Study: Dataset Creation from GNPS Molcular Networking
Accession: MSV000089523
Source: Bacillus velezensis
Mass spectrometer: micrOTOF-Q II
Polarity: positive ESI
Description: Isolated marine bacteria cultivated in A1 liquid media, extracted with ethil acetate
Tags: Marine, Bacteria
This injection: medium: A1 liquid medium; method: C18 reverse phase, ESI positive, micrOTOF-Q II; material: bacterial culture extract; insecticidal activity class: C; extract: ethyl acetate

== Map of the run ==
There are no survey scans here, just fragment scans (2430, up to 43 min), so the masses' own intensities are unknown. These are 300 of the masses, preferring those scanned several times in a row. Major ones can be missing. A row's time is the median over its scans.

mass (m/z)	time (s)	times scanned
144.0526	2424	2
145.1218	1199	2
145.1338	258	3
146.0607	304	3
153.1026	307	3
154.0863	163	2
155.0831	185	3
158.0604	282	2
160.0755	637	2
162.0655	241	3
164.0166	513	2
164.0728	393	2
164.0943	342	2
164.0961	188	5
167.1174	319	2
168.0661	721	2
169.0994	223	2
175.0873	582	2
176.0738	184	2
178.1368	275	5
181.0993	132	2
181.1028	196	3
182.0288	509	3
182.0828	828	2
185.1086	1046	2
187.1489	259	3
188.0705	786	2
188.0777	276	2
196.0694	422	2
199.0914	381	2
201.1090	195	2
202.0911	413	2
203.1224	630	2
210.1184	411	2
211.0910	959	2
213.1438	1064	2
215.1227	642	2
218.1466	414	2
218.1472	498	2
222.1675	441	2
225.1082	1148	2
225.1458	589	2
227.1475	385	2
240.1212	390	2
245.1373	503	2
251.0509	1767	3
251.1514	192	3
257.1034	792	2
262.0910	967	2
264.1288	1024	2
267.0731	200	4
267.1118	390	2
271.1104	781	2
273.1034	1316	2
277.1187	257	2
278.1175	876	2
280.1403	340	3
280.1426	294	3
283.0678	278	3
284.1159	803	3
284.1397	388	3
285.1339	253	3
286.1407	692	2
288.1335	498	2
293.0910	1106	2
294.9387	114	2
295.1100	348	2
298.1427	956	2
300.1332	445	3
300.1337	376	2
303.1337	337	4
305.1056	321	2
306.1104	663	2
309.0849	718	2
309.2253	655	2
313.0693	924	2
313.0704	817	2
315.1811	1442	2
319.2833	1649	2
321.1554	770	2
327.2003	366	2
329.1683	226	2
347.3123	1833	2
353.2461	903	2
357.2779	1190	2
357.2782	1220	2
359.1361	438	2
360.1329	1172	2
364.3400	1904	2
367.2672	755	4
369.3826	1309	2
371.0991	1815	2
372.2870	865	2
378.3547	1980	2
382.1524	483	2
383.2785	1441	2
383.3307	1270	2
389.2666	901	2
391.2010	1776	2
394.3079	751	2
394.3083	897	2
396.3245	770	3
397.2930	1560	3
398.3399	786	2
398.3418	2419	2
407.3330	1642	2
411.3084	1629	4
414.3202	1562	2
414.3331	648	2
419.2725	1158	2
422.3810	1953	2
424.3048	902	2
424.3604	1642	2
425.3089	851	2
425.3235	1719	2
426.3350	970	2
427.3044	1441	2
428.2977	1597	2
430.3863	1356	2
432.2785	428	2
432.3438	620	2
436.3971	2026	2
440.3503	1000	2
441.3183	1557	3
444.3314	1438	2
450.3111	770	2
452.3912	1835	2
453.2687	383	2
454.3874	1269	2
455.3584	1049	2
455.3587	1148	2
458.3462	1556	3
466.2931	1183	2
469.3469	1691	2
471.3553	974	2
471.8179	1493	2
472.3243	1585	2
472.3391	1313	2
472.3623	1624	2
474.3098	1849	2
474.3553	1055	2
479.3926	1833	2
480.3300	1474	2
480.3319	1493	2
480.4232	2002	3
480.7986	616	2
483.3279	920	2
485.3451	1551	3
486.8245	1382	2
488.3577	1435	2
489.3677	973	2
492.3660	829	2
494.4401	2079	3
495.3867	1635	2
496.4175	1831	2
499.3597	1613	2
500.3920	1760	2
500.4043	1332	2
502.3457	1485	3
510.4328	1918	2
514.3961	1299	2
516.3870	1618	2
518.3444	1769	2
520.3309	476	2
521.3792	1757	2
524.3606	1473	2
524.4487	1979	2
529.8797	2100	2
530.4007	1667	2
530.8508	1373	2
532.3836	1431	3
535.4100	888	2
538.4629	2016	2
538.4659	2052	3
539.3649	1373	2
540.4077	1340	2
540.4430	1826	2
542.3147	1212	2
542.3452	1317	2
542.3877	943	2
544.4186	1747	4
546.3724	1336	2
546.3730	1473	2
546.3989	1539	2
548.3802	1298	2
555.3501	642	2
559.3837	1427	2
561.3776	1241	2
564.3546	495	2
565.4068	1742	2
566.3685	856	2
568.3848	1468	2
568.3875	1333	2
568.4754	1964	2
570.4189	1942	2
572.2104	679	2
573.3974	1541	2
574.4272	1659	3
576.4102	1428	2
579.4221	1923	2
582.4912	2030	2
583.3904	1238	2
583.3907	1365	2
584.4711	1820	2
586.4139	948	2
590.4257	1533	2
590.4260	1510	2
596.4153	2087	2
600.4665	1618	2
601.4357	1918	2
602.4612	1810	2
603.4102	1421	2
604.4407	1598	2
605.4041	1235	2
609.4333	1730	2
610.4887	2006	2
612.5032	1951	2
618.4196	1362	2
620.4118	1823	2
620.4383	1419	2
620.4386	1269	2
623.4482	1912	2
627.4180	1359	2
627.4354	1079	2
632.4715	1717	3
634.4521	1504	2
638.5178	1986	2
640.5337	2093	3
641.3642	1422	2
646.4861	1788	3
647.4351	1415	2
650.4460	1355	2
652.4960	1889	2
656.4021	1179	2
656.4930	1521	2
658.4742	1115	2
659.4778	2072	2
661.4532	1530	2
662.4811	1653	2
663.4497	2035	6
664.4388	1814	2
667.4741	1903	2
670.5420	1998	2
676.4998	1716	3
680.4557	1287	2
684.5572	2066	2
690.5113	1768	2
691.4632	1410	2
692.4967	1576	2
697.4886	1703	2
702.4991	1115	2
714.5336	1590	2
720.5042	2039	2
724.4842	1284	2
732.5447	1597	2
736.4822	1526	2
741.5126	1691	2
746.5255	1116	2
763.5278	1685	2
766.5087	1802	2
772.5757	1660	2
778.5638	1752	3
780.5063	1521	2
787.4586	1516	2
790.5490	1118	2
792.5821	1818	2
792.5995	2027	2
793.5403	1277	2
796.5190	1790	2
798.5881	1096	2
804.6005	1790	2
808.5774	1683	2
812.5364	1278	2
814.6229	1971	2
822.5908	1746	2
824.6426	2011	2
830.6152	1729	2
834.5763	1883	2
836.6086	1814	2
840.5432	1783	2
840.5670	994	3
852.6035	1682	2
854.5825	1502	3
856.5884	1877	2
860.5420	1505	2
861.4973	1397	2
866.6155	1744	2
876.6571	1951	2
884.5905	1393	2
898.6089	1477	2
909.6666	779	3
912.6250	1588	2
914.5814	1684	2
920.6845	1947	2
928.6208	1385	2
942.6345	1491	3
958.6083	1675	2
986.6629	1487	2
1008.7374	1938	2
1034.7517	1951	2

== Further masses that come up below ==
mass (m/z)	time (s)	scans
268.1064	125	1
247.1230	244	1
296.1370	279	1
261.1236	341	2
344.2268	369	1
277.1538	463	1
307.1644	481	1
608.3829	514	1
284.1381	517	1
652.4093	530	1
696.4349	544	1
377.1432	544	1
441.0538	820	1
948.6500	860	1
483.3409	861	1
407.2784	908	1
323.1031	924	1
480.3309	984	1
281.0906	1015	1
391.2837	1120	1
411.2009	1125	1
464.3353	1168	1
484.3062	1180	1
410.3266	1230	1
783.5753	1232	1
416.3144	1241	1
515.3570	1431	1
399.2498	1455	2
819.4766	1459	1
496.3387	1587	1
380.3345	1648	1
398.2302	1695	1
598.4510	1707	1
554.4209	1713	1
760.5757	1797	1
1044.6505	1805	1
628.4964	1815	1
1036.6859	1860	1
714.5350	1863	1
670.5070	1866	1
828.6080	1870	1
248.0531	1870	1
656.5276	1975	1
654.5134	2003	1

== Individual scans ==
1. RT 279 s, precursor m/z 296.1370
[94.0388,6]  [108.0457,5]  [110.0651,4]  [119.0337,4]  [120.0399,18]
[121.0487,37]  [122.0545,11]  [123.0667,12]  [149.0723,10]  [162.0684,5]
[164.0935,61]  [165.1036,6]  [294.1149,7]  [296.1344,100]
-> Assigned ions: 123.0667 C5H7N4+, 108.0457 C6H6NO+, 94.0388 C4H4N3+. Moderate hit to N6,N6-Dimethyladenosine, CN(C)c1ncnc2c1ncn2C1OC(CO)C(O)C1O; C12H17N5O4 as [M+H]+. The formula is firmer than the structure.

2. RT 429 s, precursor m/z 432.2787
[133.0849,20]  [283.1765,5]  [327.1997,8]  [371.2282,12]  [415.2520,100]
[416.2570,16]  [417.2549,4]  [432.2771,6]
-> Losses from the precursor: NH3 to 415.2520. Fragments: 415.2520 C18H39O10+, 371.2282 C16H35O9+, 327.1997 C14H31O8+, 133.0849 C6H13O3+. [M+NH4]+ of C18H38O10, probably Nonaethylene glycol, OCCOCCOCCOCCOCCOCCOCCOCCOCCO. Estimated probability 0.86.
Structure candidates for C18H38O10 [M+NH4]+, most likely first:
- Nonaethylene glycol, OCCOCCOCCOCCOCCOCCOCCOCCOCCO: 0.86
- something else: 0.14

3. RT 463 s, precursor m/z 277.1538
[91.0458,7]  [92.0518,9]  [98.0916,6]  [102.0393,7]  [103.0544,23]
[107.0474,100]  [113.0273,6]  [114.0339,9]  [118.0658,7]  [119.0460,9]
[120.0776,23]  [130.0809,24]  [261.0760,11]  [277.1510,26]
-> Tentatively Cyclo(Tyr-Leu), CC(C)CC1NC(=O)C(Cc2ccc(O)cc2)NC1=O or a related isomer (C15H20N2O3, [M+H]+). This scan alone may not settle the call. Estimated probability 0.59.
Structure candidates for C15H20N2O3 [M+H]+, most likely first:
- Cyclo(Tyr-Leu), CC(C)CC1NC(=O)C(Cc2ccc(O)cc2)NC1=O: 0.29
- CCC(C)C1NC(=O)C(Cc2ccc(O)cc2)NC1=O: 0.08
- something else: 0.63

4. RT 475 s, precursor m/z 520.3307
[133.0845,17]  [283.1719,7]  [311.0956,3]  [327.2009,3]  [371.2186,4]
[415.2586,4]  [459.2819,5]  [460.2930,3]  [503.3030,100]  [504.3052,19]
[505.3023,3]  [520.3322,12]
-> Losses from the precursor: NH3 to 503.3030. Assigned ions: 503.3030 C22H47O12+, 283.1719 C12H27O7+, 133.0845 C6H13O3+. [M+NH4]+ of C22H46O12, probably undecaethylene glycol, OCCOCCOCCOCCOCCOCCOCCOCCOCCOCCOCCO. Estimated probability 0.82.
Structure candidates for C22H46O12 [M+NH4]+, most likely first:
- undecaethylene glycol, OCCOCCOCCOCCOCCOCCOCCOCCOCCOCCOCCO: 0.82
- something else: 0.18

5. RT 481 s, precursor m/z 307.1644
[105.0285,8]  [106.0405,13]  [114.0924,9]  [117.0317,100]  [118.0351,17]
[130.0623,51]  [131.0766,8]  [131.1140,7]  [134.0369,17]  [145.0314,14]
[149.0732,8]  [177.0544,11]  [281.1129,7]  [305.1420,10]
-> Assigned ions: 177.0544 C10H9O3+, 117.0317 C8H5O+, 114.0924 C6H12NO+, 105.0285 C2H5N2O3+. [M+H]+ of C16H22N2O4; probably COc1cc(C=CC(=O)NCCCCNC(C)=O)ccc1O or a near isomer. Estimated probability 0.75. Class: Cinnamic acids and derivatives.
Structure candidates for C16H22N2O4 [M+H]+, most likely first:
- COc1cc(C=CC(=O)NCCCCNC(C)=O)ccc1O: 0.43
- COc1ccc(C=CC(=O)NCCCCNC(C)=O)cc1O (in silico): 0.07
- something else: 0.50

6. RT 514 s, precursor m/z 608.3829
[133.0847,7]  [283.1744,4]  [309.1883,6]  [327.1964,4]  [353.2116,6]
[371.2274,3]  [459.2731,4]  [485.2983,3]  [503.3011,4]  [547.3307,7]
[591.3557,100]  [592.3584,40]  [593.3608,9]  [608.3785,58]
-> Losses from the precursor: NH3 to 591.3557. Fragments: 591.3557 C26H55O14+, 547.3307 C24H51O13+, 309.1883 C14H29O7+, 133.0847 C6H13O3+. [M+NH4]+ of C26H54O14, probably HO-PEG13-OH, OCCOCCOCCOCCOCCOCCOCCOCCOCCOCCOCCOCCOCCO. Estimated probability 0.75.
Structure candidates for C26H54O14 [M+NH4]+, most likely first:
- HO-PEG13-OH, OCCOCCOCCOCCOCCOCCOCCOCCOCCOCCOCCOCCOCCO: 0.75
- something else: 0.25

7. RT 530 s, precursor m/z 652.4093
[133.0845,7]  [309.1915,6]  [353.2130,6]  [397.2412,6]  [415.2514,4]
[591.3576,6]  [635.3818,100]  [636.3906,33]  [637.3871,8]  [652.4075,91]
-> Losses from the precursor: NH3 to 635.3818. Assigned ions: 635.3818 C28H59O15+, 133.0845 C6H13O3+. [M+NH4]+ of C28H58O15, probably HO-PEG14-OH, OCCOCCOCCOCCOCCOCCOCCOCCOCCOCCOCCOCCOCCOCCO. Estimated probability 0.77.
Structure candidates for C28H58O15 [M+NH4]+, most likely first:
- HO-PEG14-OH, OCCOCCOCCOCCOCCOCCOCCOCCOCCOCCOCCOCCOCCOCCO: 0.77
- something else: 0.23

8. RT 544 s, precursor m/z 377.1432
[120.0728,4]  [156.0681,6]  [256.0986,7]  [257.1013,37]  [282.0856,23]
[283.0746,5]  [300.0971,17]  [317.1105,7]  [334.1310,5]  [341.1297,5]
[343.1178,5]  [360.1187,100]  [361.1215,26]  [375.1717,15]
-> Fragment formulas: 360.1187 C17H18N3O6+, 300.0971 C15H14N3O4+, 282.0856 C15H12N3O3+, 256.0986 C15H14NO3+. [M+H]+ of C17H20N4O6, probably Riboflavin, Cc1cc2nc3c(=O)[nH]c(=O)nc-3n(CC(O)C(O)C(O)CO)c2cc1C. Estimated probability 0.72.
Structure candidates for C17H20N4O6 [M+H]+, most likely first:
- Riboflavin, Cc1cc2nc3c(=O)[nH]c(=O)nc-3n(CC(O)C(O)C(O)CO)c2cc1C: 0.72
- Cc1cc(CC(O)C(O)C(O)CO)c2nc3[nH]c(=O)[nH]c(=O)c3nc2c1C: 0.05
- something else: 0.23

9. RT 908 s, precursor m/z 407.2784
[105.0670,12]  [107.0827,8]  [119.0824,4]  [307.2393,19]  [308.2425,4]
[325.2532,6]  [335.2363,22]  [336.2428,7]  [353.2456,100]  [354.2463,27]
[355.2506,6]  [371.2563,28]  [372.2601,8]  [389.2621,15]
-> Losses from the precursor: 2 H2O to 371.2563, 3 H2O to 353.2456. Fragments: 371.2563 C24H35O3+, 353.2456 C24H33O2+, 335.2363 C24H31O+, 307.2393 C23H31+. Tentatively 3-alpha-7-beta-12-keto, CC(CCC(=O)O)C1CCC2C3C(O)CC4CC(O)CCC4(C)C3CC(=O)C12C (C24H38O5, [M+H]+). Estimated probability 0.62. Class: Steroids and steroid derivatives.
Structure candidates for C24H38O5 [M+H]+, most likely first:
- 3-alpha-7-beta-12-keto, CC(CCC(=O)O)C1CCC2C3C(O)CC4CC(O)CCC4(C)C3CC(=O)C12C: 0.62
- 3alpha,12beta-Dihydroxy-11-oxo-5beta-cholan-24-oic Acid, CC(CCC(=O)O)C1CCC2C3CCC4CC(O)CCC4(C)C3C(=O)C(O)C12C: 0.04
- 3alpha,9alpha-Dihydroxy-11-oxo-5beta-cholan-24-oic Acid, CC(CCC(=O)O)C1CCC2C3CCC4CC(O)CCC4(C)C3(O)C(=O)CC12C: 0.03
- CC(CCC(=O)O)C1CCC2C3C(O)C(=O)C4CC(O)CCC4(C)C3CCC12C: 0.03
- something else: 0.28

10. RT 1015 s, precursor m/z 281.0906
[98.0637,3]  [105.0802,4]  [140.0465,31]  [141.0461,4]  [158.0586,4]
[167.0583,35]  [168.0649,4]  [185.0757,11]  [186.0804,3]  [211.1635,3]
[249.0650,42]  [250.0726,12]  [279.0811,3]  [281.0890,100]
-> Losses from the precursor: CH4O to 249.0650. Peaks explained: 249.0650 C15H9N2O2+, 167.0583 C11H7N2+, 158.0586 C10H8NO+. Tentatively methyl (E)-4-oxo-4-(9H-pyrido[3,4-b]indol-1-yl)but-2-enoate, COC(=O)C=CC(=O)c1nccc2c1[nH]c1ccccc12 (C16H12N2O3, [M+H]+). Estimated probability 0.68.
Structure candidates for C16H12N2O3 [M+H]+, most likely first:
- methyl (E)-4-oxo-4-(9H-pyrido[3,4-b]indol-1-yl)but-2-enoate, COC(=O)C=CC(=O)c1nccc2c1[nH]c1ccccc12: 0.68
- something else: 0.32

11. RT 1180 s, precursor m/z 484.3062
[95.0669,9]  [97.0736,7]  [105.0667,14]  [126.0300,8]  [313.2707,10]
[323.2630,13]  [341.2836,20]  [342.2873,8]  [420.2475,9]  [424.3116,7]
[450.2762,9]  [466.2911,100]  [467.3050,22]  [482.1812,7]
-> Losses from the precursor: H2O to 466.2911. Assigned product ions: 466.2911 C26H44NO4S+, 313.2707 C19H37O3+. Tentatively Taurolithocholic acid, CC(CCC(=O)NCCS(=O)(=O)O)C1CCC2C3CCC4CC(O)CCC4(C)C3CCC12C (C26H45NO5S, [M+H]+). Estimated probability 0.58. Class: Steroids and steroid derivatives.
Structure candidates for C26H45NO5S [M+H]+, most likely first:
- Taurolithocholic acid, CC(CCC(=O)NCCS(=O)(=O)O)C1CCC2C3CCC4CC(O)CCC4(C)C3CCC12C: 0.58
- CC(CCC(=O)NCCS(=O)(=O)O)C1CCC2C3C(O)CC4CCCCC4(C)C3CCC12C: 0.04
- something else: 0.38

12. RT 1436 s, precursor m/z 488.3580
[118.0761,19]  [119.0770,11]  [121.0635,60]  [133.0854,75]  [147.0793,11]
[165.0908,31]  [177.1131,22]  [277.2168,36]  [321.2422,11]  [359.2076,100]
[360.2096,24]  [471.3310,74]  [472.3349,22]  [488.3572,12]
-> Losses from the precursor: NH3 to 471.3310. Assigned ions: 471.3310 C26H47O7+, 359.2076 C18H31O7+, 121.0635 C8H9O+. [M+NH4]+ of C26H46O7, probably CC(C)(C)CC(C)(C)c1ccc(OCCOCCOCCOCCOCCOCCO)cc1. Estimated probability 0.72.
Structure candidates for C26H46O7 [M+NH4]+, most likely first:
- CC(C)(C)CC(C)(C)c1ccc(OCCOCCOCCOCCOCCOCCO)cc1: 0.72
- something else: 0.28

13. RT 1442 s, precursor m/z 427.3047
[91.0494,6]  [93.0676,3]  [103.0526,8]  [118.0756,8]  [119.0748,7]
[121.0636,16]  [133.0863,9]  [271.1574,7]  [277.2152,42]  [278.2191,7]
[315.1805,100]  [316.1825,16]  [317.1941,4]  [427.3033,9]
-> Tentatively CC(C)(C)CC(C)(C)c1ccc(OCCOCCOCCOCCOCCO)cc1 (C24H42O6, [M+H]+). Estimated probability 0.68.
Structure candidates for C24H42O6 [M+H]+, most likely first:
- CC(C)(C)CC(C)(C)c1ccc(OCCOCCOCCOCCOCCO)cc1: 0.68
- something else: 0.32

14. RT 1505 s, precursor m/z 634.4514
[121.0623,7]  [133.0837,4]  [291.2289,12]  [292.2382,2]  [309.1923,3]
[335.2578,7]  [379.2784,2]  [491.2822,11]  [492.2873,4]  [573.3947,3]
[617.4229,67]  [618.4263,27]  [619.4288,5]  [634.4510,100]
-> Losses from the precursor: NH3 to 617.4229. Assigned ions: 617.4229 C33H61O10+, 291.2289 C19H31O2+. Tentatively Nonoxynol-9, CCCCCCCCCc1ccc(OCCOCCOCCOCCOCCOCCOCCOCCOCCO)cc1 (C33H60O10, [M+NH4]+). Estimated probability 0.53.
Structure candidates for C33H60O10 [M+NH4]+, most likely first:
- Nonoxynol-9, CCCCCCCCCc1ccc(OCCOCCOCCOCCOCCOCCOCCOCCOCCO)cc1: 0.53
- CCC(C)CCC(CC)c1ccc(OCCOCCOCCOCCOCCOCCOCCOCCOCCO)cc1: 0.08
- CCC(C)CC(C)(CC)c1ccc(OCCOCCOCCOCCOCCOCCOCCOCCOCCO)cc1: 0.07
- CCCCCCC(C)(C)c1ccc(OCCOCCOCCOCCOCCOCCOCCOCCOCCO)cc1: 0.03
- something else: 0.29

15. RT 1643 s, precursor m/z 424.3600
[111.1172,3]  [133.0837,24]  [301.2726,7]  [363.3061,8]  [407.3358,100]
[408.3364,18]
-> Assigned ions: 407.3358 C22H47O6+, 363.3061 C20H43O5+. Tentatively Laureth-5, CCCCCCCCCCCCOCCOCCOCCOCCOCCO or a related isomer (C22H46O6, [M+NH4]+). Estimated probability 0.67.

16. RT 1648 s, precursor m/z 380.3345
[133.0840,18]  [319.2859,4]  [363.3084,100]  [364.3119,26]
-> Losses from the precursor: NH3 to 363.3084. Assigned ions: 363.3084 C20H43O5+, 319.2859 C18H39O4+. [M+NH4]+ of C20H42O5; probably 3,6,9,12-Tetraoxatetracosan-1-ol, CCCCCCCCCCCCOCCOCCOCCOCCO or a near isomer. Estimated probability 0.85.

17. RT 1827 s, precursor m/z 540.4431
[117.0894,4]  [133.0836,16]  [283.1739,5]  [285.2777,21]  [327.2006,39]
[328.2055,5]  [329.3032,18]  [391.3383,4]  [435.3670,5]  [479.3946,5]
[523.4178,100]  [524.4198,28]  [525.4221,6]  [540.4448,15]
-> Losses from the precursor: NH3 to 523.4178. Tentatively CCCCCCCCCCCCCCOCCOCCOCCOCCOCCOCCOCCO or a related isomer (C28H58O8, [M+NH4]+). Estimated probability 0.66. Class: Organooxygen compounds.

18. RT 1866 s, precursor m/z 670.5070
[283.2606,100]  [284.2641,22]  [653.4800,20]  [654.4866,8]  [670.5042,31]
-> Losses from the precursor: NH3 to 653.4800. Peaks explained: 653.4800 C34H69O11+, 283.2606 C18H35O2+. Tentatively CCCCCCCCCCCCCCCC(=O)OCCOCCOCCOCCOCCOCCOCCOCCOCCO or a related isomer (C34H68O11, [M+NH4]+). Estimated probability 0.69.

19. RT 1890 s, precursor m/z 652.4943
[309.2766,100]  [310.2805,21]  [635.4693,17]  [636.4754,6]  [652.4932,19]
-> Losses from the precursor: NH3 to 635.4693. Assigned product ions: 635.4693 C34H67O10+, 309.2766 C20H37O2+. Tentatively CCCCCCCCC=CCCCCCCCC(=O)OCCOCCOCCOCCOCCOCCOCCOCCO or a related isomer (C34H66O10, [M+NH4]+). Estimated probability 0.61.

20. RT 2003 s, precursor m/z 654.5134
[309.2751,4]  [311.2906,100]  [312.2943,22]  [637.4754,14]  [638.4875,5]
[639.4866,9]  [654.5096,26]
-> Peaks explained: 638.4875 C33H68NO10+, 311.2906 C20H39O2+. Tentatively CCCCCCCCCCCCCCCCCC(=O)OCCOCCOCCOCCOCCOCCOCCOCCO or a related isomer (C34H68O10, [M+NH4]+). Estimated probability 0.53.

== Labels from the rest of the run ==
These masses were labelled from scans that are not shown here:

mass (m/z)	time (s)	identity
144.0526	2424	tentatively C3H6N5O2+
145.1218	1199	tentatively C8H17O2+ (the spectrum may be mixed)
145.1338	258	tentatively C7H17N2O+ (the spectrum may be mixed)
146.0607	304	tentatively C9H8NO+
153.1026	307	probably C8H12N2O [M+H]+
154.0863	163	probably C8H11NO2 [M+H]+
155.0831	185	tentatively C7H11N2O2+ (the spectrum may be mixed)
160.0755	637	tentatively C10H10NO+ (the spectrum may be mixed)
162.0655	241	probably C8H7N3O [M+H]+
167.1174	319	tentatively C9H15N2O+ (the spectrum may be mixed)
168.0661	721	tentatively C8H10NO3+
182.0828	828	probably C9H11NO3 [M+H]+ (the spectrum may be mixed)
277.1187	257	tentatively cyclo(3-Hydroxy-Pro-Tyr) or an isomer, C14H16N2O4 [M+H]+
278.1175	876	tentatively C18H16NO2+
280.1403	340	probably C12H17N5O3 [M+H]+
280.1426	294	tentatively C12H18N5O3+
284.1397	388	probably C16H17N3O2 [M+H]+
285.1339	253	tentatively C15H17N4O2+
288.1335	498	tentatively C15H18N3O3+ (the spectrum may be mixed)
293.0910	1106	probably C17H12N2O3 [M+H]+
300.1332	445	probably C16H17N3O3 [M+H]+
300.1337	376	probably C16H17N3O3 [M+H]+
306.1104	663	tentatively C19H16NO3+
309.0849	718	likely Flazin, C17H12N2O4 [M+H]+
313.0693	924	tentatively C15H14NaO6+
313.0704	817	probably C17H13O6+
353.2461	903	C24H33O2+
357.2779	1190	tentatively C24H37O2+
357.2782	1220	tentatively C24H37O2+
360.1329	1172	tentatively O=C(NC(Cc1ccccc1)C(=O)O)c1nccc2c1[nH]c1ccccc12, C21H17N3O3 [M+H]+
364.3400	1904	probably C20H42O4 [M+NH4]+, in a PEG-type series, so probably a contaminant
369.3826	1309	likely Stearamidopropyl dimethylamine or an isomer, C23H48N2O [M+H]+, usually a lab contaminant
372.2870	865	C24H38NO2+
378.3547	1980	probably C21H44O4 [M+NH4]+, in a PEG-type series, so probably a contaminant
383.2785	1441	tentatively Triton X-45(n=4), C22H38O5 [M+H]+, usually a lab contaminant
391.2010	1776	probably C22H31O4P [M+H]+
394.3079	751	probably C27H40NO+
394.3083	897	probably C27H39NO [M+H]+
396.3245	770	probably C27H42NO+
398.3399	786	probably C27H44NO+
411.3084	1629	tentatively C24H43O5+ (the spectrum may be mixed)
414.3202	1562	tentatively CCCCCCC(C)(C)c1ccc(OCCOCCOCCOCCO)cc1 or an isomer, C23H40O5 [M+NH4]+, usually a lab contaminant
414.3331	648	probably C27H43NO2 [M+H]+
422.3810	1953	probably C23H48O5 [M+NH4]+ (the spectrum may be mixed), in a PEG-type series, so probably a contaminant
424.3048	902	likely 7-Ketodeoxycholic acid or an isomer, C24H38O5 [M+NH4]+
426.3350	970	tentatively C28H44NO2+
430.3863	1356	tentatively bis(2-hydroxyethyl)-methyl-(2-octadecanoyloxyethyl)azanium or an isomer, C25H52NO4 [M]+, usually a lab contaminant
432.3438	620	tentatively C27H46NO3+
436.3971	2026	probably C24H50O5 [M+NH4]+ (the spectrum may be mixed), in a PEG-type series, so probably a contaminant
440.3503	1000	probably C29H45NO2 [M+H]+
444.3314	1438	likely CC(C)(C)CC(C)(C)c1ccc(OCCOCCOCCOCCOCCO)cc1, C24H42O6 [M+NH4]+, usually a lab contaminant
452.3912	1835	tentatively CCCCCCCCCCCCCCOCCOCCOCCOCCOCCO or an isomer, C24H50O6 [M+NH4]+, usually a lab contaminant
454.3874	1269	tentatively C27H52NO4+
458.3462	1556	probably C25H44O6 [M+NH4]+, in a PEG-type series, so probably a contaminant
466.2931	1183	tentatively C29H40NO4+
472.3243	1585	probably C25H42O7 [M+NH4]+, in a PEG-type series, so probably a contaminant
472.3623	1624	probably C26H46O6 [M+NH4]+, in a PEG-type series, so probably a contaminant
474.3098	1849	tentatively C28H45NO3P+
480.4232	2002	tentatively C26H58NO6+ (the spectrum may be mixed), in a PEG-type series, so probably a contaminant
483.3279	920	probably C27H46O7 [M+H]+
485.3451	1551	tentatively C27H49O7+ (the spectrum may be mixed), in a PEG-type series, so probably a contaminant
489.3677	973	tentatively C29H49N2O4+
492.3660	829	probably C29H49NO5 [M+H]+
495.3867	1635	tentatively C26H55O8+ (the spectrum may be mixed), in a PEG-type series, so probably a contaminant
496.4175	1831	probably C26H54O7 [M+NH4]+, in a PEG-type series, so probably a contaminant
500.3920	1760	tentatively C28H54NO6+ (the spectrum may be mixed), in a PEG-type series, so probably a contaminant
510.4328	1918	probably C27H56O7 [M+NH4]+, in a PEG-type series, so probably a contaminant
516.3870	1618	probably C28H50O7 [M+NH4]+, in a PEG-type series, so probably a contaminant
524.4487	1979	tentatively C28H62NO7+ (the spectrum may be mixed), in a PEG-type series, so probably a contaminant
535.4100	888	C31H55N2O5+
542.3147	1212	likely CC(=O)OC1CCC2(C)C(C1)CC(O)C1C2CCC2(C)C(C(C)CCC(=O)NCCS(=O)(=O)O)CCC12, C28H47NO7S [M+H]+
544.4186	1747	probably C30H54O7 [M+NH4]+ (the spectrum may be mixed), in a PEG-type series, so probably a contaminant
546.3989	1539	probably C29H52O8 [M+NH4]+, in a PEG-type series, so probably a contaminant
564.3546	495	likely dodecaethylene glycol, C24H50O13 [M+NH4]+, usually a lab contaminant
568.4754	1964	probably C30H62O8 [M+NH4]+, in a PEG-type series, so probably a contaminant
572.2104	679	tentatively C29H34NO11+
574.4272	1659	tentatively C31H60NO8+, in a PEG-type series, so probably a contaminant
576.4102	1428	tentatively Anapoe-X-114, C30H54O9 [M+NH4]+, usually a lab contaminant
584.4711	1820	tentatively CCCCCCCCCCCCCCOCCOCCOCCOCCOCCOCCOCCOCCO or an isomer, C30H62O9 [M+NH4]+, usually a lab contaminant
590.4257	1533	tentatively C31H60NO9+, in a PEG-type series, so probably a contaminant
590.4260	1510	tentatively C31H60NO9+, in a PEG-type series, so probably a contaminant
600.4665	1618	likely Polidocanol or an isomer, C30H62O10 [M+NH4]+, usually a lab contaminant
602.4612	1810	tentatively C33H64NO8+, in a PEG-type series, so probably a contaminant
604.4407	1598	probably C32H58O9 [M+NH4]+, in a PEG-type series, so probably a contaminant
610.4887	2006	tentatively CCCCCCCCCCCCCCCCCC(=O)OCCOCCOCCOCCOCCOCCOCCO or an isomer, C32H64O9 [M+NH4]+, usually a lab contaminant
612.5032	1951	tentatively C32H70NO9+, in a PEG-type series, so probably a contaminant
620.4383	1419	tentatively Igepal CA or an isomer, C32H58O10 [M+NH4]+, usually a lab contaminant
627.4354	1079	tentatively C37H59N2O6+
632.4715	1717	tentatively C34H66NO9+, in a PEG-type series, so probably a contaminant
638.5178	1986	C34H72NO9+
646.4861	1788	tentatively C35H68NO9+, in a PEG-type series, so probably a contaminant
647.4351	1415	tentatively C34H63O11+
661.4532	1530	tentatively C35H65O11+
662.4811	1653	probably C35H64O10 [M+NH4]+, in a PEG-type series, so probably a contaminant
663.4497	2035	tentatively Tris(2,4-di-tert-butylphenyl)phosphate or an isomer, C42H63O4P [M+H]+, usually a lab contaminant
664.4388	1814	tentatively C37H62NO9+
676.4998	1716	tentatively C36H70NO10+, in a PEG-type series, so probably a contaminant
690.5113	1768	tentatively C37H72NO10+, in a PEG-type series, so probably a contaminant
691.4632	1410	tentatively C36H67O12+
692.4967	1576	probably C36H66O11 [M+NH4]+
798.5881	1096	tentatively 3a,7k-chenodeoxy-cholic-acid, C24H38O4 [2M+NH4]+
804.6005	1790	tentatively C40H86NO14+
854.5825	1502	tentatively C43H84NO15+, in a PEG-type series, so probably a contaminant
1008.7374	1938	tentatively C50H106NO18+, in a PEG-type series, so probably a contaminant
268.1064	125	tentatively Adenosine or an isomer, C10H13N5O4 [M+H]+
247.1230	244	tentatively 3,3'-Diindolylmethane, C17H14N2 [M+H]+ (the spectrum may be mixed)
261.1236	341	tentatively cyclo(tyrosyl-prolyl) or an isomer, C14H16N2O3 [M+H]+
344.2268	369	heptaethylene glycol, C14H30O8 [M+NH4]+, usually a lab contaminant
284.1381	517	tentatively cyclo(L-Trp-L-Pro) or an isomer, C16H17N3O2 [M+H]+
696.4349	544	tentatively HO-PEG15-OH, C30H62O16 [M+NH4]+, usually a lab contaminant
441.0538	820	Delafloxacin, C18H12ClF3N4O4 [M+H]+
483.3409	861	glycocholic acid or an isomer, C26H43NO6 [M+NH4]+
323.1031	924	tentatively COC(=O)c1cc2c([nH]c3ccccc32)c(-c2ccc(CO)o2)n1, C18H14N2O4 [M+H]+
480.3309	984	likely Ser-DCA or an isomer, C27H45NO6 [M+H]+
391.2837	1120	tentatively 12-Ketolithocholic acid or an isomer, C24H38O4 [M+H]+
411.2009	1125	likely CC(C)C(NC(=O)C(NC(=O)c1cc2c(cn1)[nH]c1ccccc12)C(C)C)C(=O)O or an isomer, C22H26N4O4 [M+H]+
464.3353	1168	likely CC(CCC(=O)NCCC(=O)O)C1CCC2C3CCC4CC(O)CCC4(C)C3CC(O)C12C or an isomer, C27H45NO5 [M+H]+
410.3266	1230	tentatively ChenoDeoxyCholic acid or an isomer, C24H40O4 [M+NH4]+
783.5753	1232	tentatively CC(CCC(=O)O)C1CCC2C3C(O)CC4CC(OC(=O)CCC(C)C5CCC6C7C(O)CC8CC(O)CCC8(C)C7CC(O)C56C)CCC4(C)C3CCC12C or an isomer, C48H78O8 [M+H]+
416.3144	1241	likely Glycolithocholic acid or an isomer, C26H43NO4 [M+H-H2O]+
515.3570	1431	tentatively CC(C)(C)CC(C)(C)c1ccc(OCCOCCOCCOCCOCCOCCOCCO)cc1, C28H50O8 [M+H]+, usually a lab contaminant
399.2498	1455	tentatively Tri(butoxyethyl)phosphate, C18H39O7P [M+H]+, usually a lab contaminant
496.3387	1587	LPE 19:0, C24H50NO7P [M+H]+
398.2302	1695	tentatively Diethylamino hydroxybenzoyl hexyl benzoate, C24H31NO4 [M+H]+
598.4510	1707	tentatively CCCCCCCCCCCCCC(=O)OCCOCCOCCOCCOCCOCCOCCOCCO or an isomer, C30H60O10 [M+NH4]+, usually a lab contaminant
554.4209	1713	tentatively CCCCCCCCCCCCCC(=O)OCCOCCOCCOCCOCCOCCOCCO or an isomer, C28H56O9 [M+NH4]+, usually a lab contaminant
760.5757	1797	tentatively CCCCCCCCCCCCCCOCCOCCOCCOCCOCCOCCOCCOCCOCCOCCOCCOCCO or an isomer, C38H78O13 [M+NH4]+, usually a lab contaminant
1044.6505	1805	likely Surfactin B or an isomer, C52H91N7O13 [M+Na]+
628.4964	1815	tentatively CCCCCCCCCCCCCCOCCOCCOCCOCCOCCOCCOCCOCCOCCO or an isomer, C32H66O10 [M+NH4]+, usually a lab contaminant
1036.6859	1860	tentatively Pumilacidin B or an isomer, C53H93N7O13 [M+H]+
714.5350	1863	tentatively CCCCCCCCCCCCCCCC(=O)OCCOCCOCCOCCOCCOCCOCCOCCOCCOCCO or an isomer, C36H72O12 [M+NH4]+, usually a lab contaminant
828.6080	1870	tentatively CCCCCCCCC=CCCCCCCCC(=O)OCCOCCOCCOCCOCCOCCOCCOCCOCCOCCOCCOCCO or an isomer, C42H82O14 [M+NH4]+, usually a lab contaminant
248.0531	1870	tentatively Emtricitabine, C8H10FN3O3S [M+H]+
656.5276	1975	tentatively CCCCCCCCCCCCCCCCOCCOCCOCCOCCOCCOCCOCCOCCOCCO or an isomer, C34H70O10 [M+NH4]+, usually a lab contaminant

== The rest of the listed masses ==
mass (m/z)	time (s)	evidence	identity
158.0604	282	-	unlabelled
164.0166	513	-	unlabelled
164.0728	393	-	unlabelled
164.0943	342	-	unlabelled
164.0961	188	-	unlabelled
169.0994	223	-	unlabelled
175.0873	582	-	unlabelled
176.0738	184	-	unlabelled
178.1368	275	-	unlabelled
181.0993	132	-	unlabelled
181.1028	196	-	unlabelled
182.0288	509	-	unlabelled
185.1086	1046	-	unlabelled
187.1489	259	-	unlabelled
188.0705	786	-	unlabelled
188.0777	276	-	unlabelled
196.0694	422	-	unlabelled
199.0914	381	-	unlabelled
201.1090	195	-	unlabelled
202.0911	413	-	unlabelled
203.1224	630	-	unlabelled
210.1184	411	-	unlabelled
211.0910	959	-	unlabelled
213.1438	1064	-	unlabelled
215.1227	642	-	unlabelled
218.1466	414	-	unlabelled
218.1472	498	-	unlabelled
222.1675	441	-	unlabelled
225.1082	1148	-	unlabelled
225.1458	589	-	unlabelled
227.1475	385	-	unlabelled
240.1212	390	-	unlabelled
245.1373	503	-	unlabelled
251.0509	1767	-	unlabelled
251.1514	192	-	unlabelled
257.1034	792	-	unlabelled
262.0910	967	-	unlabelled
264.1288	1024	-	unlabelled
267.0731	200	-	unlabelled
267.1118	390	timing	probably [M+H-NH3]+ of the molecule that gives 284.1397 (C16H17N3O2)
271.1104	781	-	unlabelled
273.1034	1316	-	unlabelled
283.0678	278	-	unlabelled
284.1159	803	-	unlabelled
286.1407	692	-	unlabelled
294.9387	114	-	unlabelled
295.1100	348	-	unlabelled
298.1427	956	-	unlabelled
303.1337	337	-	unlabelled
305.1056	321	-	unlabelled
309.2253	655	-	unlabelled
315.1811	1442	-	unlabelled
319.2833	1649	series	likely a PEG-type polymer or detergent, in a series 44.026 Da apart in neutral mass
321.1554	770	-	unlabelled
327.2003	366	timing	probably [M+H]+ of the molecule that gives 344.2268 (heptaethylene glycol), usually a lab contaminant
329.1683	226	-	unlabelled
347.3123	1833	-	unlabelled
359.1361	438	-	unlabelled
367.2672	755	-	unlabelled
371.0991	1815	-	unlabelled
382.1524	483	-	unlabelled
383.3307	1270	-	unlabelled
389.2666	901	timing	probably [M+H-H2O]+ of the molecule that gives 424.3048 (likely 7-Ketodeoxycholic acid or an isomer)
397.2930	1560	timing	probably [M+H]+ of the molecule that gives 414.3202 (tentatively CCCCCCC(C)(C)c1ccc(OCCOCCOCCOCCO)cc1 or an isomer), usually a lab contaminant
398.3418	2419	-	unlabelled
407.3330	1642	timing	probably [M+H]+ of the molecule that gives 424.3604 (tentatively Laureth-5 or an isomer), usually a lab contaminant
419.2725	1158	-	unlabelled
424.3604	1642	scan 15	tentatively Laureth-5 or an isomer, C22H46O6 [M+NH4]+, usually a lab contaminant
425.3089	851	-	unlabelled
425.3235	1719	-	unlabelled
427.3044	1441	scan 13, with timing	probably [M+H]+ of the molecule that gives 444.3314 (likely CC(C)(C)CC(C)(C)c1ccc(OCCOCCOCCOCCOCCO)cc1), usually a lab contaminant
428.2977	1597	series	likely a PEG-type polymer or detergent, in a series 44.026 Da apart in neutral mass
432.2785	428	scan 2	likely Nonaethylene glycol, C18H38O10 [M+NH4]+, usually a lab contaminant
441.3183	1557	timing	probably [M+H]+ of the molecule that gives 458.3462 (C25H44O6), in a PEG-type series, so probably a contaminant
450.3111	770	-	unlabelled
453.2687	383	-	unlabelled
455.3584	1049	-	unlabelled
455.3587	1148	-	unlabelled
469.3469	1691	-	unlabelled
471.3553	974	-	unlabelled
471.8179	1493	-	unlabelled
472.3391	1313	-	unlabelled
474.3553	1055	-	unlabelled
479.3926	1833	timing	probably [M+H]+ of the molecule that gives 496.4175 (C26H54O7), in a PEG-type series, so probably a contaminant
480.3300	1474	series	likely a PEG-type polymer or detergent, in a series 44.026 Da apart in neutral mass
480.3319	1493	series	likely a PEG-type polymer or detergent, in a series 44.026 Da apart in neutral mass
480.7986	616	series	likely a PEG-type polymer or detergent, in a series 44.026 Da apart in neutral mass
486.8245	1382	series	likely a PEG-type polymer or detergent, in a series 44.026 Da apart in neutral mass
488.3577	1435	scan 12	likely CC(C)(C)CC(C)(C)c1ccc(OCCOCCOCCOCCOCCOCCO)cc1, C26H46O7 [M+NH4]+, usually a lab contaminant
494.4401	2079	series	likely a PEG-type polymer or detergent, in a series 44.026 Da apart in neutral mass
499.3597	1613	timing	probably [M+H]+ of the molecule that gives 516.3870 (C28H50O7), in a PEG-type series, so probably a contaminant
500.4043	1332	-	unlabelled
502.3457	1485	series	likely a PEG-type polymer or detergent, in a series 44.026 Da apart in neutral mass
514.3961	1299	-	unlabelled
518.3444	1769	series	likely a PEG-type polymer or detergent, in a series 44.026 Da apart in neutral mass
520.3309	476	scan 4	likely undecaethylene glycol, C22H46O12 [M+NH4]+, usually a lab contaminant
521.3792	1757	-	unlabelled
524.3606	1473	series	likely a PEG-type polymer or detergent, in a series 44.026 Da apart in neutral mass
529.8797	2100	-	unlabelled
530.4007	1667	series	likely a PEG-type polymer or detergent, in a series 44.026 Da apart in neutral mass
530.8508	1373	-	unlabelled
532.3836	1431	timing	probably [M+NH4]+ of the molecule that gives 515.3570 (C28H50O8), usually a lab contaminant
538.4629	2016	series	likely a PEG-type polymer or detergent, in a series 44.026 Da apart in neutral mass
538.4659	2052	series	likely a PEG-type polymer or detergent, in a series 44.026 Da apart in neutral mass
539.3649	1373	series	likely a PEG-type polymer or detergent, in a series 44.026 Da apart in neutral mass
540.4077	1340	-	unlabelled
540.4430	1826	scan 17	tentatively CCCCCCCCCCCCCCOCCOCCOCCOCCOCCOCCOCCO or an isomer, C28H58O8 [M+NH4]+, usually a lab contaminant
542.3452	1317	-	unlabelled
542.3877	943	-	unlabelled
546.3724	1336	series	likely a PEG-type polymer or detergent, in a series 44.026 Da apart in neutral mass
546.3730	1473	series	likely a PEG-type polymer or detergent, in a series 44.026 Da apart in neutral mass
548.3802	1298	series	likely a PEG-type polymer or detergent, in a series 44.026 Da apart in neutral mass
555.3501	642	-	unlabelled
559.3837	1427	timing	probably [M+H]+ of the molecule that gives 576.4102 (tentatively Anapoe-X-114), usually a lab contaminant
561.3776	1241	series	likely a PEG-type polymer or detergent, in a series 44.026 Da apart in neutral mass
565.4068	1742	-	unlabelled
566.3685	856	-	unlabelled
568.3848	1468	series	likely a PEG-type polymer or detergent, in a series 44.026 Da apart in neutral mass
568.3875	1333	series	likely a PEG-type polymer or detergent, in a series 44.026 Da apart in neutral mass
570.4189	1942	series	likely a PEG-type polymer or detergent, in a series 44.026 Da apart in neutral mass
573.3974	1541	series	likely a PEG-type polymer or detergent, in a series 44.026 Da apart in neutral mass
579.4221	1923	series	likely a PEG-type polymer or detergent, in a series 44.026 Da apart in neutral mass
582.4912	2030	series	likely a PEG-type polymer or detergent, in a series 44.026 Da apart in neutral mass
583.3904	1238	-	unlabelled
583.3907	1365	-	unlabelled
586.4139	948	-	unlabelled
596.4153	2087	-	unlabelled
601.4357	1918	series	likely a PEG-type polymer or detergent, in a series 44.026 Da apart in neutral mass
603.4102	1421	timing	probably [M+H]+ of the molecule that gives 620.4383 (tentatively Igepal CA or an isomer), usually a lab contaminant
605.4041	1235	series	likely a PEG-type polymer or detergent, in a series 44.026 Da apart in neutral mass
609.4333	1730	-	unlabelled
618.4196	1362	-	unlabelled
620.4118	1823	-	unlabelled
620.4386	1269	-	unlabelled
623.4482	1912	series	likely a PEG-type polymer or detergent, in a series 44.026 Da apart in neutral mass
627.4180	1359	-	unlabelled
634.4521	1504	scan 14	tentatively Nonoxynol-9, C33H60O10 [M+NH4]+, usually a lab contaminant
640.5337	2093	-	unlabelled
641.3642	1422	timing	probably [M+K]+ of the molecule that gives 620.4383 (tentatively Igepal CA or an isomer), usually a lab contaminant
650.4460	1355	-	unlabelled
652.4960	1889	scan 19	tentatively CCCCCCCCC=CCCCCCCCC(=O)OCCOCCOCCOCCOCCOCCOCCOCCO or an isomer, C34H66O10 [M+NH4]+, usually a lab contaminant
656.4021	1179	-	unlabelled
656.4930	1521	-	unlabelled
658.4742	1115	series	likely a PEG-type polymer or detergent, in a series 44.026 Da apart in neutral mass
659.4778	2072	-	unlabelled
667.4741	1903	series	likely a PEG-type polymer or detergent, in a series 44.026 Da apart in neutral mass
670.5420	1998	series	likely a PEG-type polymer or detergent, in a series 44.026 Da apart in neutral mass
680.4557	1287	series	likely a PEG-type polymer or detergent, in a series 44.026 Da apart in neutral mass
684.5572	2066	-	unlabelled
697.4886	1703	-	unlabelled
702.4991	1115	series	likely a PEG-type polymer or detergent, in a series 44.026 Da apart in neutral mass
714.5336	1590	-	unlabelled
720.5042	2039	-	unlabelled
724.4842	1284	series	likely a PEG-type polymer or detergent, in a series 44.026 Da apart in neutral mass
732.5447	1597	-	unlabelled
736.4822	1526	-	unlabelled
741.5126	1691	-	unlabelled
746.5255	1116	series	likely a PEG-type polymer or detergent, in a series 44.026 Da apart in neutral mass
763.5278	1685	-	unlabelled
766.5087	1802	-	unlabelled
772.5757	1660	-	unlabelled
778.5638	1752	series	likely a PEG-type polymer or detergent, in a series 44.026 Da apart in neutral mass
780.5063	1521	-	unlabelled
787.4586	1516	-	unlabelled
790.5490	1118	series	likely a PEG-type polymer or detergent, in a series 44.026 Da apart in neutral mass
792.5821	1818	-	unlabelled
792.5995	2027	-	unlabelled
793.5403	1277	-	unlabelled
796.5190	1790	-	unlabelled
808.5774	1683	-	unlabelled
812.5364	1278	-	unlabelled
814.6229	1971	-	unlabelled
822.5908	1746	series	likely a PEG-type polymer or detergent, in a series 44.026 Da apart in neutral mass
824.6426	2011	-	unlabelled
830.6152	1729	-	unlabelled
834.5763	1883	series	likely a PEG-type polymer or detergent, in a series 44.026 Da apart in neutral mass
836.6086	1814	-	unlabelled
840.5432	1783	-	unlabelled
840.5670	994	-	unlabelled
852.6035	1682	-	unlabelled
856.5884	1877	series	likely a PEG-type polymer or detergent, in a series 44.026 Da apart in neutral mass
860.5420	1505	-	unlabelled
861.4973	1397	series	likely a PEG-type polymer or detergent, in a series 44.026 Da apart in neutral mass
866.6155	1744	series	likely a PEG-type polymer or detergent, in a series 44.026 Da apart in neutral mass
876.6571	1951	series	likely a PEG-type polymer or detergent, in a series 44.026 Da apart in neutral mass
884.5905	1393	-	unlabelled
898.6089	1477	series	likely a PEG-type polymer or detergent, in a series 44.026 Da apart in neutral mass
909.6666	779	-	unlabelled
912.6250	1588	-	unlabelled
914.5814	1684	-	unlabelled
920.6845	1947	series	likely a PEG-type polymer or detergent, in a series 44.026 Da apart in neutral mass
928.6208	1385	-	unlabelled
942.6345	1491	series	likely a PEG-type polymer or detergent, in a series 44.026 Da apart in neutral mass
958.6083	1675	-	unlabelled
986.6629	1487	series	likely a PEG-type polymer or detergent, in a series 44.026 Da apart in neutral mass
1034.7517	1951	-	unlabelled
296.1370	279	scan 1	tentatively N6,N6-Dimethyladenosine or an isomer, C12H17N5O4 [M+H]+
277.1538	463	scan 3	tentatively Cyclo(Tyr-Leu) or an isomer, C15H20N2O3 [M+H]+
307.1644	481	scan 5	likely COc1cc(C=CC(=O)NCCCCNC(C)=O)ccc1O or an isomer, C16H22N2O4 [M+H]+
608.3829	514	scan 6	likely HO-PEG13-OH, C26H54O14 [M+NH4]+, usually a lab contaminant
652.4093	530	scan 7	likely HO-PEG14-OH, C28H58O15 [M+NH4]+, usually a lab contaminant
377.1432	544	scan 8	likely Riboflavin, C17H20N4O6 [M+H]+
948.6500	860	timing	probably [2M+NH4]+ of the molecule that gives 483.3409 (glycocholic acid or an isomer)
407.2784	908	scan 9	tentatively 3-alpha-7-beta-12-keto, C24H38O5 [M+H]+
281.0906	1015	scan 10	tentatively methyl (E)-4-oxo-4-(9H-pyrido[3,4-b]indol-1-yl)but-2-enoate, C16H12N2O3 [M+H]+
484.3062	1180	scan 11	tentatively Taurolithocholic acid, C26H45NO5S [M+H]+
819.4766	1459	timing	probably [2M+Na]+ of the molecule that gives 399.2498 (tentatively Tri(butoxyethyl)phosphate), usually a lab contaminant
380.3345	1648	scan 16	likely 3,6,9,12-Tetraoxatetracosan-1-ol or an isomer, C20H42O5 [M+NH4]+, usually a lab contaminant
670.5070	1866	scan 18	tentatively CCCCCCCCCCCCCCCC(=O)OCCOCCOCCOCCOCCOCCOCCOCCOCCO or an isomer, C34H68O11 [M+NH4]+, usually a lab contaminant
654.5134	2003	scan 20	tentatively CCCCCCCCCCCCCCCCCC(=O)OCCOCCOCCOCCOCCOCCOCCOCCO or an isomer, C34H68O10 [M+NH4]+, usually a lab contaminant

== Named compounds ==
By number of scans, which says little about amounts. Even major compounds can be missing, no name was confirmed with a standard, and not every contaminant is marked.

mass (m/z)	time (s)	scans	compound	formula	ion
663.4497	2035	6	tentatively Tris(2,4-di-tert-butylphenyl)phosphate or an isomer, usually a lab contaminant	C42H63O4P	[M+H]+
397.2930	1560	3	tentatively CCCCCCC(C)(C)c1ccc(OCCOCCOCCOCCO)cc1 or an isomer, usually a lab contaminant	C23H40O5	probably [M+H]+
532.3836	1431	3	tentatively CC(C)(C)CC(C)(C)c1ccc(OCCOCCOCCOCCOCCOCCOCCO)cc1, usually a lab contaminant	C28H50O8	probably [M+NH4]+
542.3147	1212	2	likely CC(=O)OC1CCC2(C)C(C1)CC(O)C1C2CCC2(C)C(C(C)CCC(=O)NCCS(=O)(=O)O)CCC12	C28H47NO7S	[M+H]+
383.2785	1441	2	tentatively Triton X-45(n=4), usually a lab contaminant	C22H38O5	[M+H]+
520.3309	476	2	likely undecaethylene glycol, usually a lab contaminant	C22H46O12	[M+NH4]+
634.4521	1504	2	tentatively Nonoxynol-9, usually a lab contaminant	C33H60O10	[M+NH4]+
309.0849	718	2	likely Flazin	C17H12N2O4	[M+H]+
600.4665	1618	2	likely Polidocanol or an isomer, usually a lab contaminant	C30H62O10	[M+NH4]+
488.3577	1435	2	likely CC(C)(C)CC(C)(C)c1ccc(OCCOCCOCCOCCOCCOCCO)cc1, usually a lab contaminant	C26H46O7	[M+NH4]+
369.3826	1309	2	likely Stearamidopropyl dimethylamine or an isomer, usually a lab contaminant	C23H48N2O	[M+H]+
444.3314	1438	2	likely CC(C)(C)CC(C)(C)c1ccc(OCCOCCOCCOCCOCCO)cc1, usually a lab contaminant	C24H42O6	[M+NH4]+
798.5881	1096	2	tentatively 3a,7k-chenodeoxy-cholic-acid	C24H38O4	[2M+NH4]+
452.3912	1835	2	tentatively CCCCCCCCCCCCCCOCCOCCOCCOCCOCCO or an isomer, usually a lab contaminant	C24H50O6	[M+NH4]+
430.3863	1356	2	tentatively bis(2-hydroxyethyl)-methyl-(2-octadecanoyloxyethyl)azanium or an isomer, usually a lab contaminant	C25H52NO4	[M]+
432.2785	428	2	likely Nonaethylene glycol, usually a lab contaminant	C18H38O10	[M+NH4]+
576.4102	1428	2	tentatively Anapoe-X-114, usually a lab contaminant	C30H54O9	[M+NH4]+
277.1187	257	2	tentatively cyclo(3-Hydroxy-Pro-Tyr) or an isomer	C14H16N2O4	[M+H]+
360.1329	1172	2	tentatively O=C(NC(Cc1ccccc1)C(=O)O)c1nccc2c1[nH]c1ccccc12	C21H17N3O3	[M+H]+
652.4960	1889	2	tentatively CCCCCCCCC=CCCCCCCCC(=O)OCCOCCOCCOCCOCCOCCOCCOCCO or an isomer, usually a lab contaminant	C34H66O10	[M+NH4]+
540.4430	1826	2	tentatively CCCCCCCCCCCCCCOCCOCCOCCOCCOCCOCCOCCO or an isomer, usually a lab contaminant	C28H58O8	[M+NH4]+
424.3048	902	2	likely 7-Ketodeoxycholic acid or an isomer	C24H38O5	[M+NH4]+
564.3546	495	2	likely dodecaethylene glycol, usually a lab contaminant	C24H50O13	[M+NH4]+
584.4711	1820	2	tentatively CCCCCCCCCCCCCCOCCOCCOCCOCCOCCOCCOCCOCCO or an isomer, usually a lab contaminant	C30H62O9	[M+NH4]+
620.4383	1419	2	tentatively Igepal CA or an isomer, usually a lab contaminant	C32H58O10	[M+NH4]+
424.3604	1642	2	tentatively Laureth-5 or an isomer, usually a lab contaminant	C22H46O6	[M+NH4]+
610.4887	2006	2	tentatively CCCCCCCCCCCCCCCCCC(=O)OCCOCCOCCOCCOCCOCCOCCO or an isomer, usually a lab contaminant	C32H64O9	[M+NH4]+
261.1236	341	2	tentatively cyclo(tyrosyl-prolyl) or an isomer	C14H16N2O3	[M+H]+
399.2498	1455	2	tentatively Tri(butoxyethyl)phosphate, usually a lab contaminant	C18H39O7P	[M+H]+
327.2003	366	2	heptaethylene glycol, usually a lab contaminant	C14H30O8	probably [M+H]+
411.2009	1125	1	likely CC(C)C(NC(=O)C(NC(=O)c1cc2c(cn1)[nH]c1ccccc12)C(C)C)C(=O)O or an isomer	C22H26N4O4	[M+H]+
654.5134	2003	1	tentatively CCCCCCCCCCCCCCCCCC(=O)OCCOCCOCCOCCOCCOCCOCCOCCO or an isomer, usually a lab contaminant	C34H68O10	[M+NH4]+
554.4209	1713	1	tentatively CCCCCCCCCCCCCC(=O)OCCOCCOCCOCCOCCOCCOCCO or an isomer, usually a lab contaminant	C28H56O9	[M+NH4]+
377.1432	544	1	likely Riboflavin	C17H20N4O6	[M+H]+
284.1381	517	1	tentatively cyclo(L-Trp-L-Pro) or an isomer	C16H17N3O2	[M+H]+
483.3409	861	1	glycocholic acid or an isomer	C26H43NO6	[M+NH4]+
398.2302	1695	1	tentatively Diethylamino hydroxybenzoyl hexyl benzoate	C24H31NO4	[M+H]+
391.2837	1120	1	tentatively 12-Ketolithocholic acid or an isomer	C24H38O4	[M+H]+
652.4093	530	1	likely HO-PEG14-OH, usually a lab contaminant	C28H58O15	[M+NH4]+
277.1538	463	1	tentatively Cyclo(Tyr-Leu) or an isomer	C15H20N2O3	[M+H]+
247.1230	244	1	tentatively 3,3'-Diindolylmethane (the spectrum may be mixed)	C17H14N2	[M+H]+
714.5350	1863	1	tentatively CCCCCCCCCCCCCCCC(=O)OCCOCCOCCOCCOCCOCCOCCOCCOCCOCCO or an isomer, usually a lab contaminant	C36H72O12	[M+NH4]+
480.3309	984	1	likely Ser-DCA or an isomer	C27H45NO6	[M+H]+
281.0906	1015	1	tentatively methyl (E)-4-oxo-4-(9H-pyrido[3,4-b]indol-1-yl)but-2-enoate	C16H12N2O3	[M+H]+
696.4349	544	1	tentatively HO-PEG15-OH, usually a lab contaminant	C30H62O16	[M+NH4]+
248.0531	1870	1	tentatively Emtricitabine	C8H10FN3O3S	[M+H]+
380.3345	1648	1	likely 3,6,9,12-Tetraoxatetracosan-1-ol or an isomer, usually a lab contaminant	C20H42O5	[M+NH4]+
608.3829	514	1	likely HO-PEG13-OH, usually a lab contaminant	C26H54O14	[M+NH4]+
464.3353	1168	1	likely CC(CCC(=O)NCCC(=O)O)C1CCC2C3CCC4CC(O)CCC4(C)C3CC(O)C12C or an isomer	C27H45NO5	[M+H]+
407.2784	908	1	tentatively 3-alpha-7-beta-12-keto	C24H38O5	[M+H]+
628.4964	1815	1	tentatively CCCCCCCCCCCCCCOCCOCCOCCOCCOCCOCCOCCOCCOCCO or an isomer, usually a lab contaminant	C32H66O10	[M+NH4]+
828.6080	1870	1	tentatively CCCCCCCCC=CCCCCCCCC(=O)OCCOCCOCCOCCOCCOCCOCCOCCOCCOCCOCCOCCO or an isomer, usually a lab contaminant	C42H82O14	[M+NH4]+
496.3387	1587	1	LPE 19:0	C24H50NO7P	[M+H]+
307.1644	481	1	likely COc1cc(C=CC(=O)NCCCCNC(C)=O)ccc1O or an isomer	C16H22N2O4	[M+H]+
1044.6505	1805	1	likely Surfactin B or an isomer	C52H91N7O13	[M+Na]+
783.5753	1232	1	tentatively CC(CCC(=O)O)C1CCC2C3C(O)CC4CC(OC(=O)CCC(C)C5CCC6C7C(O)CC8CC(O)CCC8(C)C7CC(O)C56C)CCC4(C)C3CCC12C or an isomer	C48H78O8	[M+H]+
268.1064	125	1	tentatively Adenosine or an isomer	C10H13N5O4	[M+H]+
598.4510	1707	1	tentatively CCCCCCCCCCCCCC(=O)OCCOCCOCCOCCOCCOCCOCCOCCO or an isomer, usually a lab contaminant	C30H60O10	[M+NH4]+
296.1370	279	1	tentatively N6,N6-Dimethyladenosine or an isomer	C12H17N5O4	[M+H]+
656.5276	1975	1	tentatively CCCCCCCCCCCCCCCCOCCOCCOCCOCCOCCOCCOCCOCCOCCO or an isomer, usually a lab contaminant	C34H70O10	[M+NH4]+
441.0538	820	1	Delafloxacin	C18H12ClF3N4O4	[M+H]+
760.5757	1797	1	tentatively CCCCCCCCCCCCCCOCCOCCOCCOCCOCCOCCOCCOCCOCCOCCOCCOCCO or an isomer, usually a lab contaminant	C38H78O13	[M+NH4]+
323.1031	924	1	tentatively COC(=O)c1cc2c([nH]c3ccccc32)c(-c2ccc(CO)o2)n1	C18H14N2O4	[M+H]+
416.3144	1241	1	likely Glycolithocholic acid or an isomer	C26H43NO4	[M+H-H2O]+
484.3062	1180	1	tentatively Taurolithocholic acid	C26H45NO5S	[M+H]+
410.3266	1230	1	tentatively ChenoDeoxyCholic acid or an isomer	C24H40O4	[M+NH4]+
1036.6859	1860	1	tentatively Pumilacidin B or an isomer	C53H93N7O13	[M+H]+
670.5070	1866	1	tentatively CCCCCCCCCCCCCCCC(=O)OCCOCCOCCOCCOCCOCCOCCOCCOCCO or an isomer, usually a lab contaminant	C34H68O11	[M+NH4]+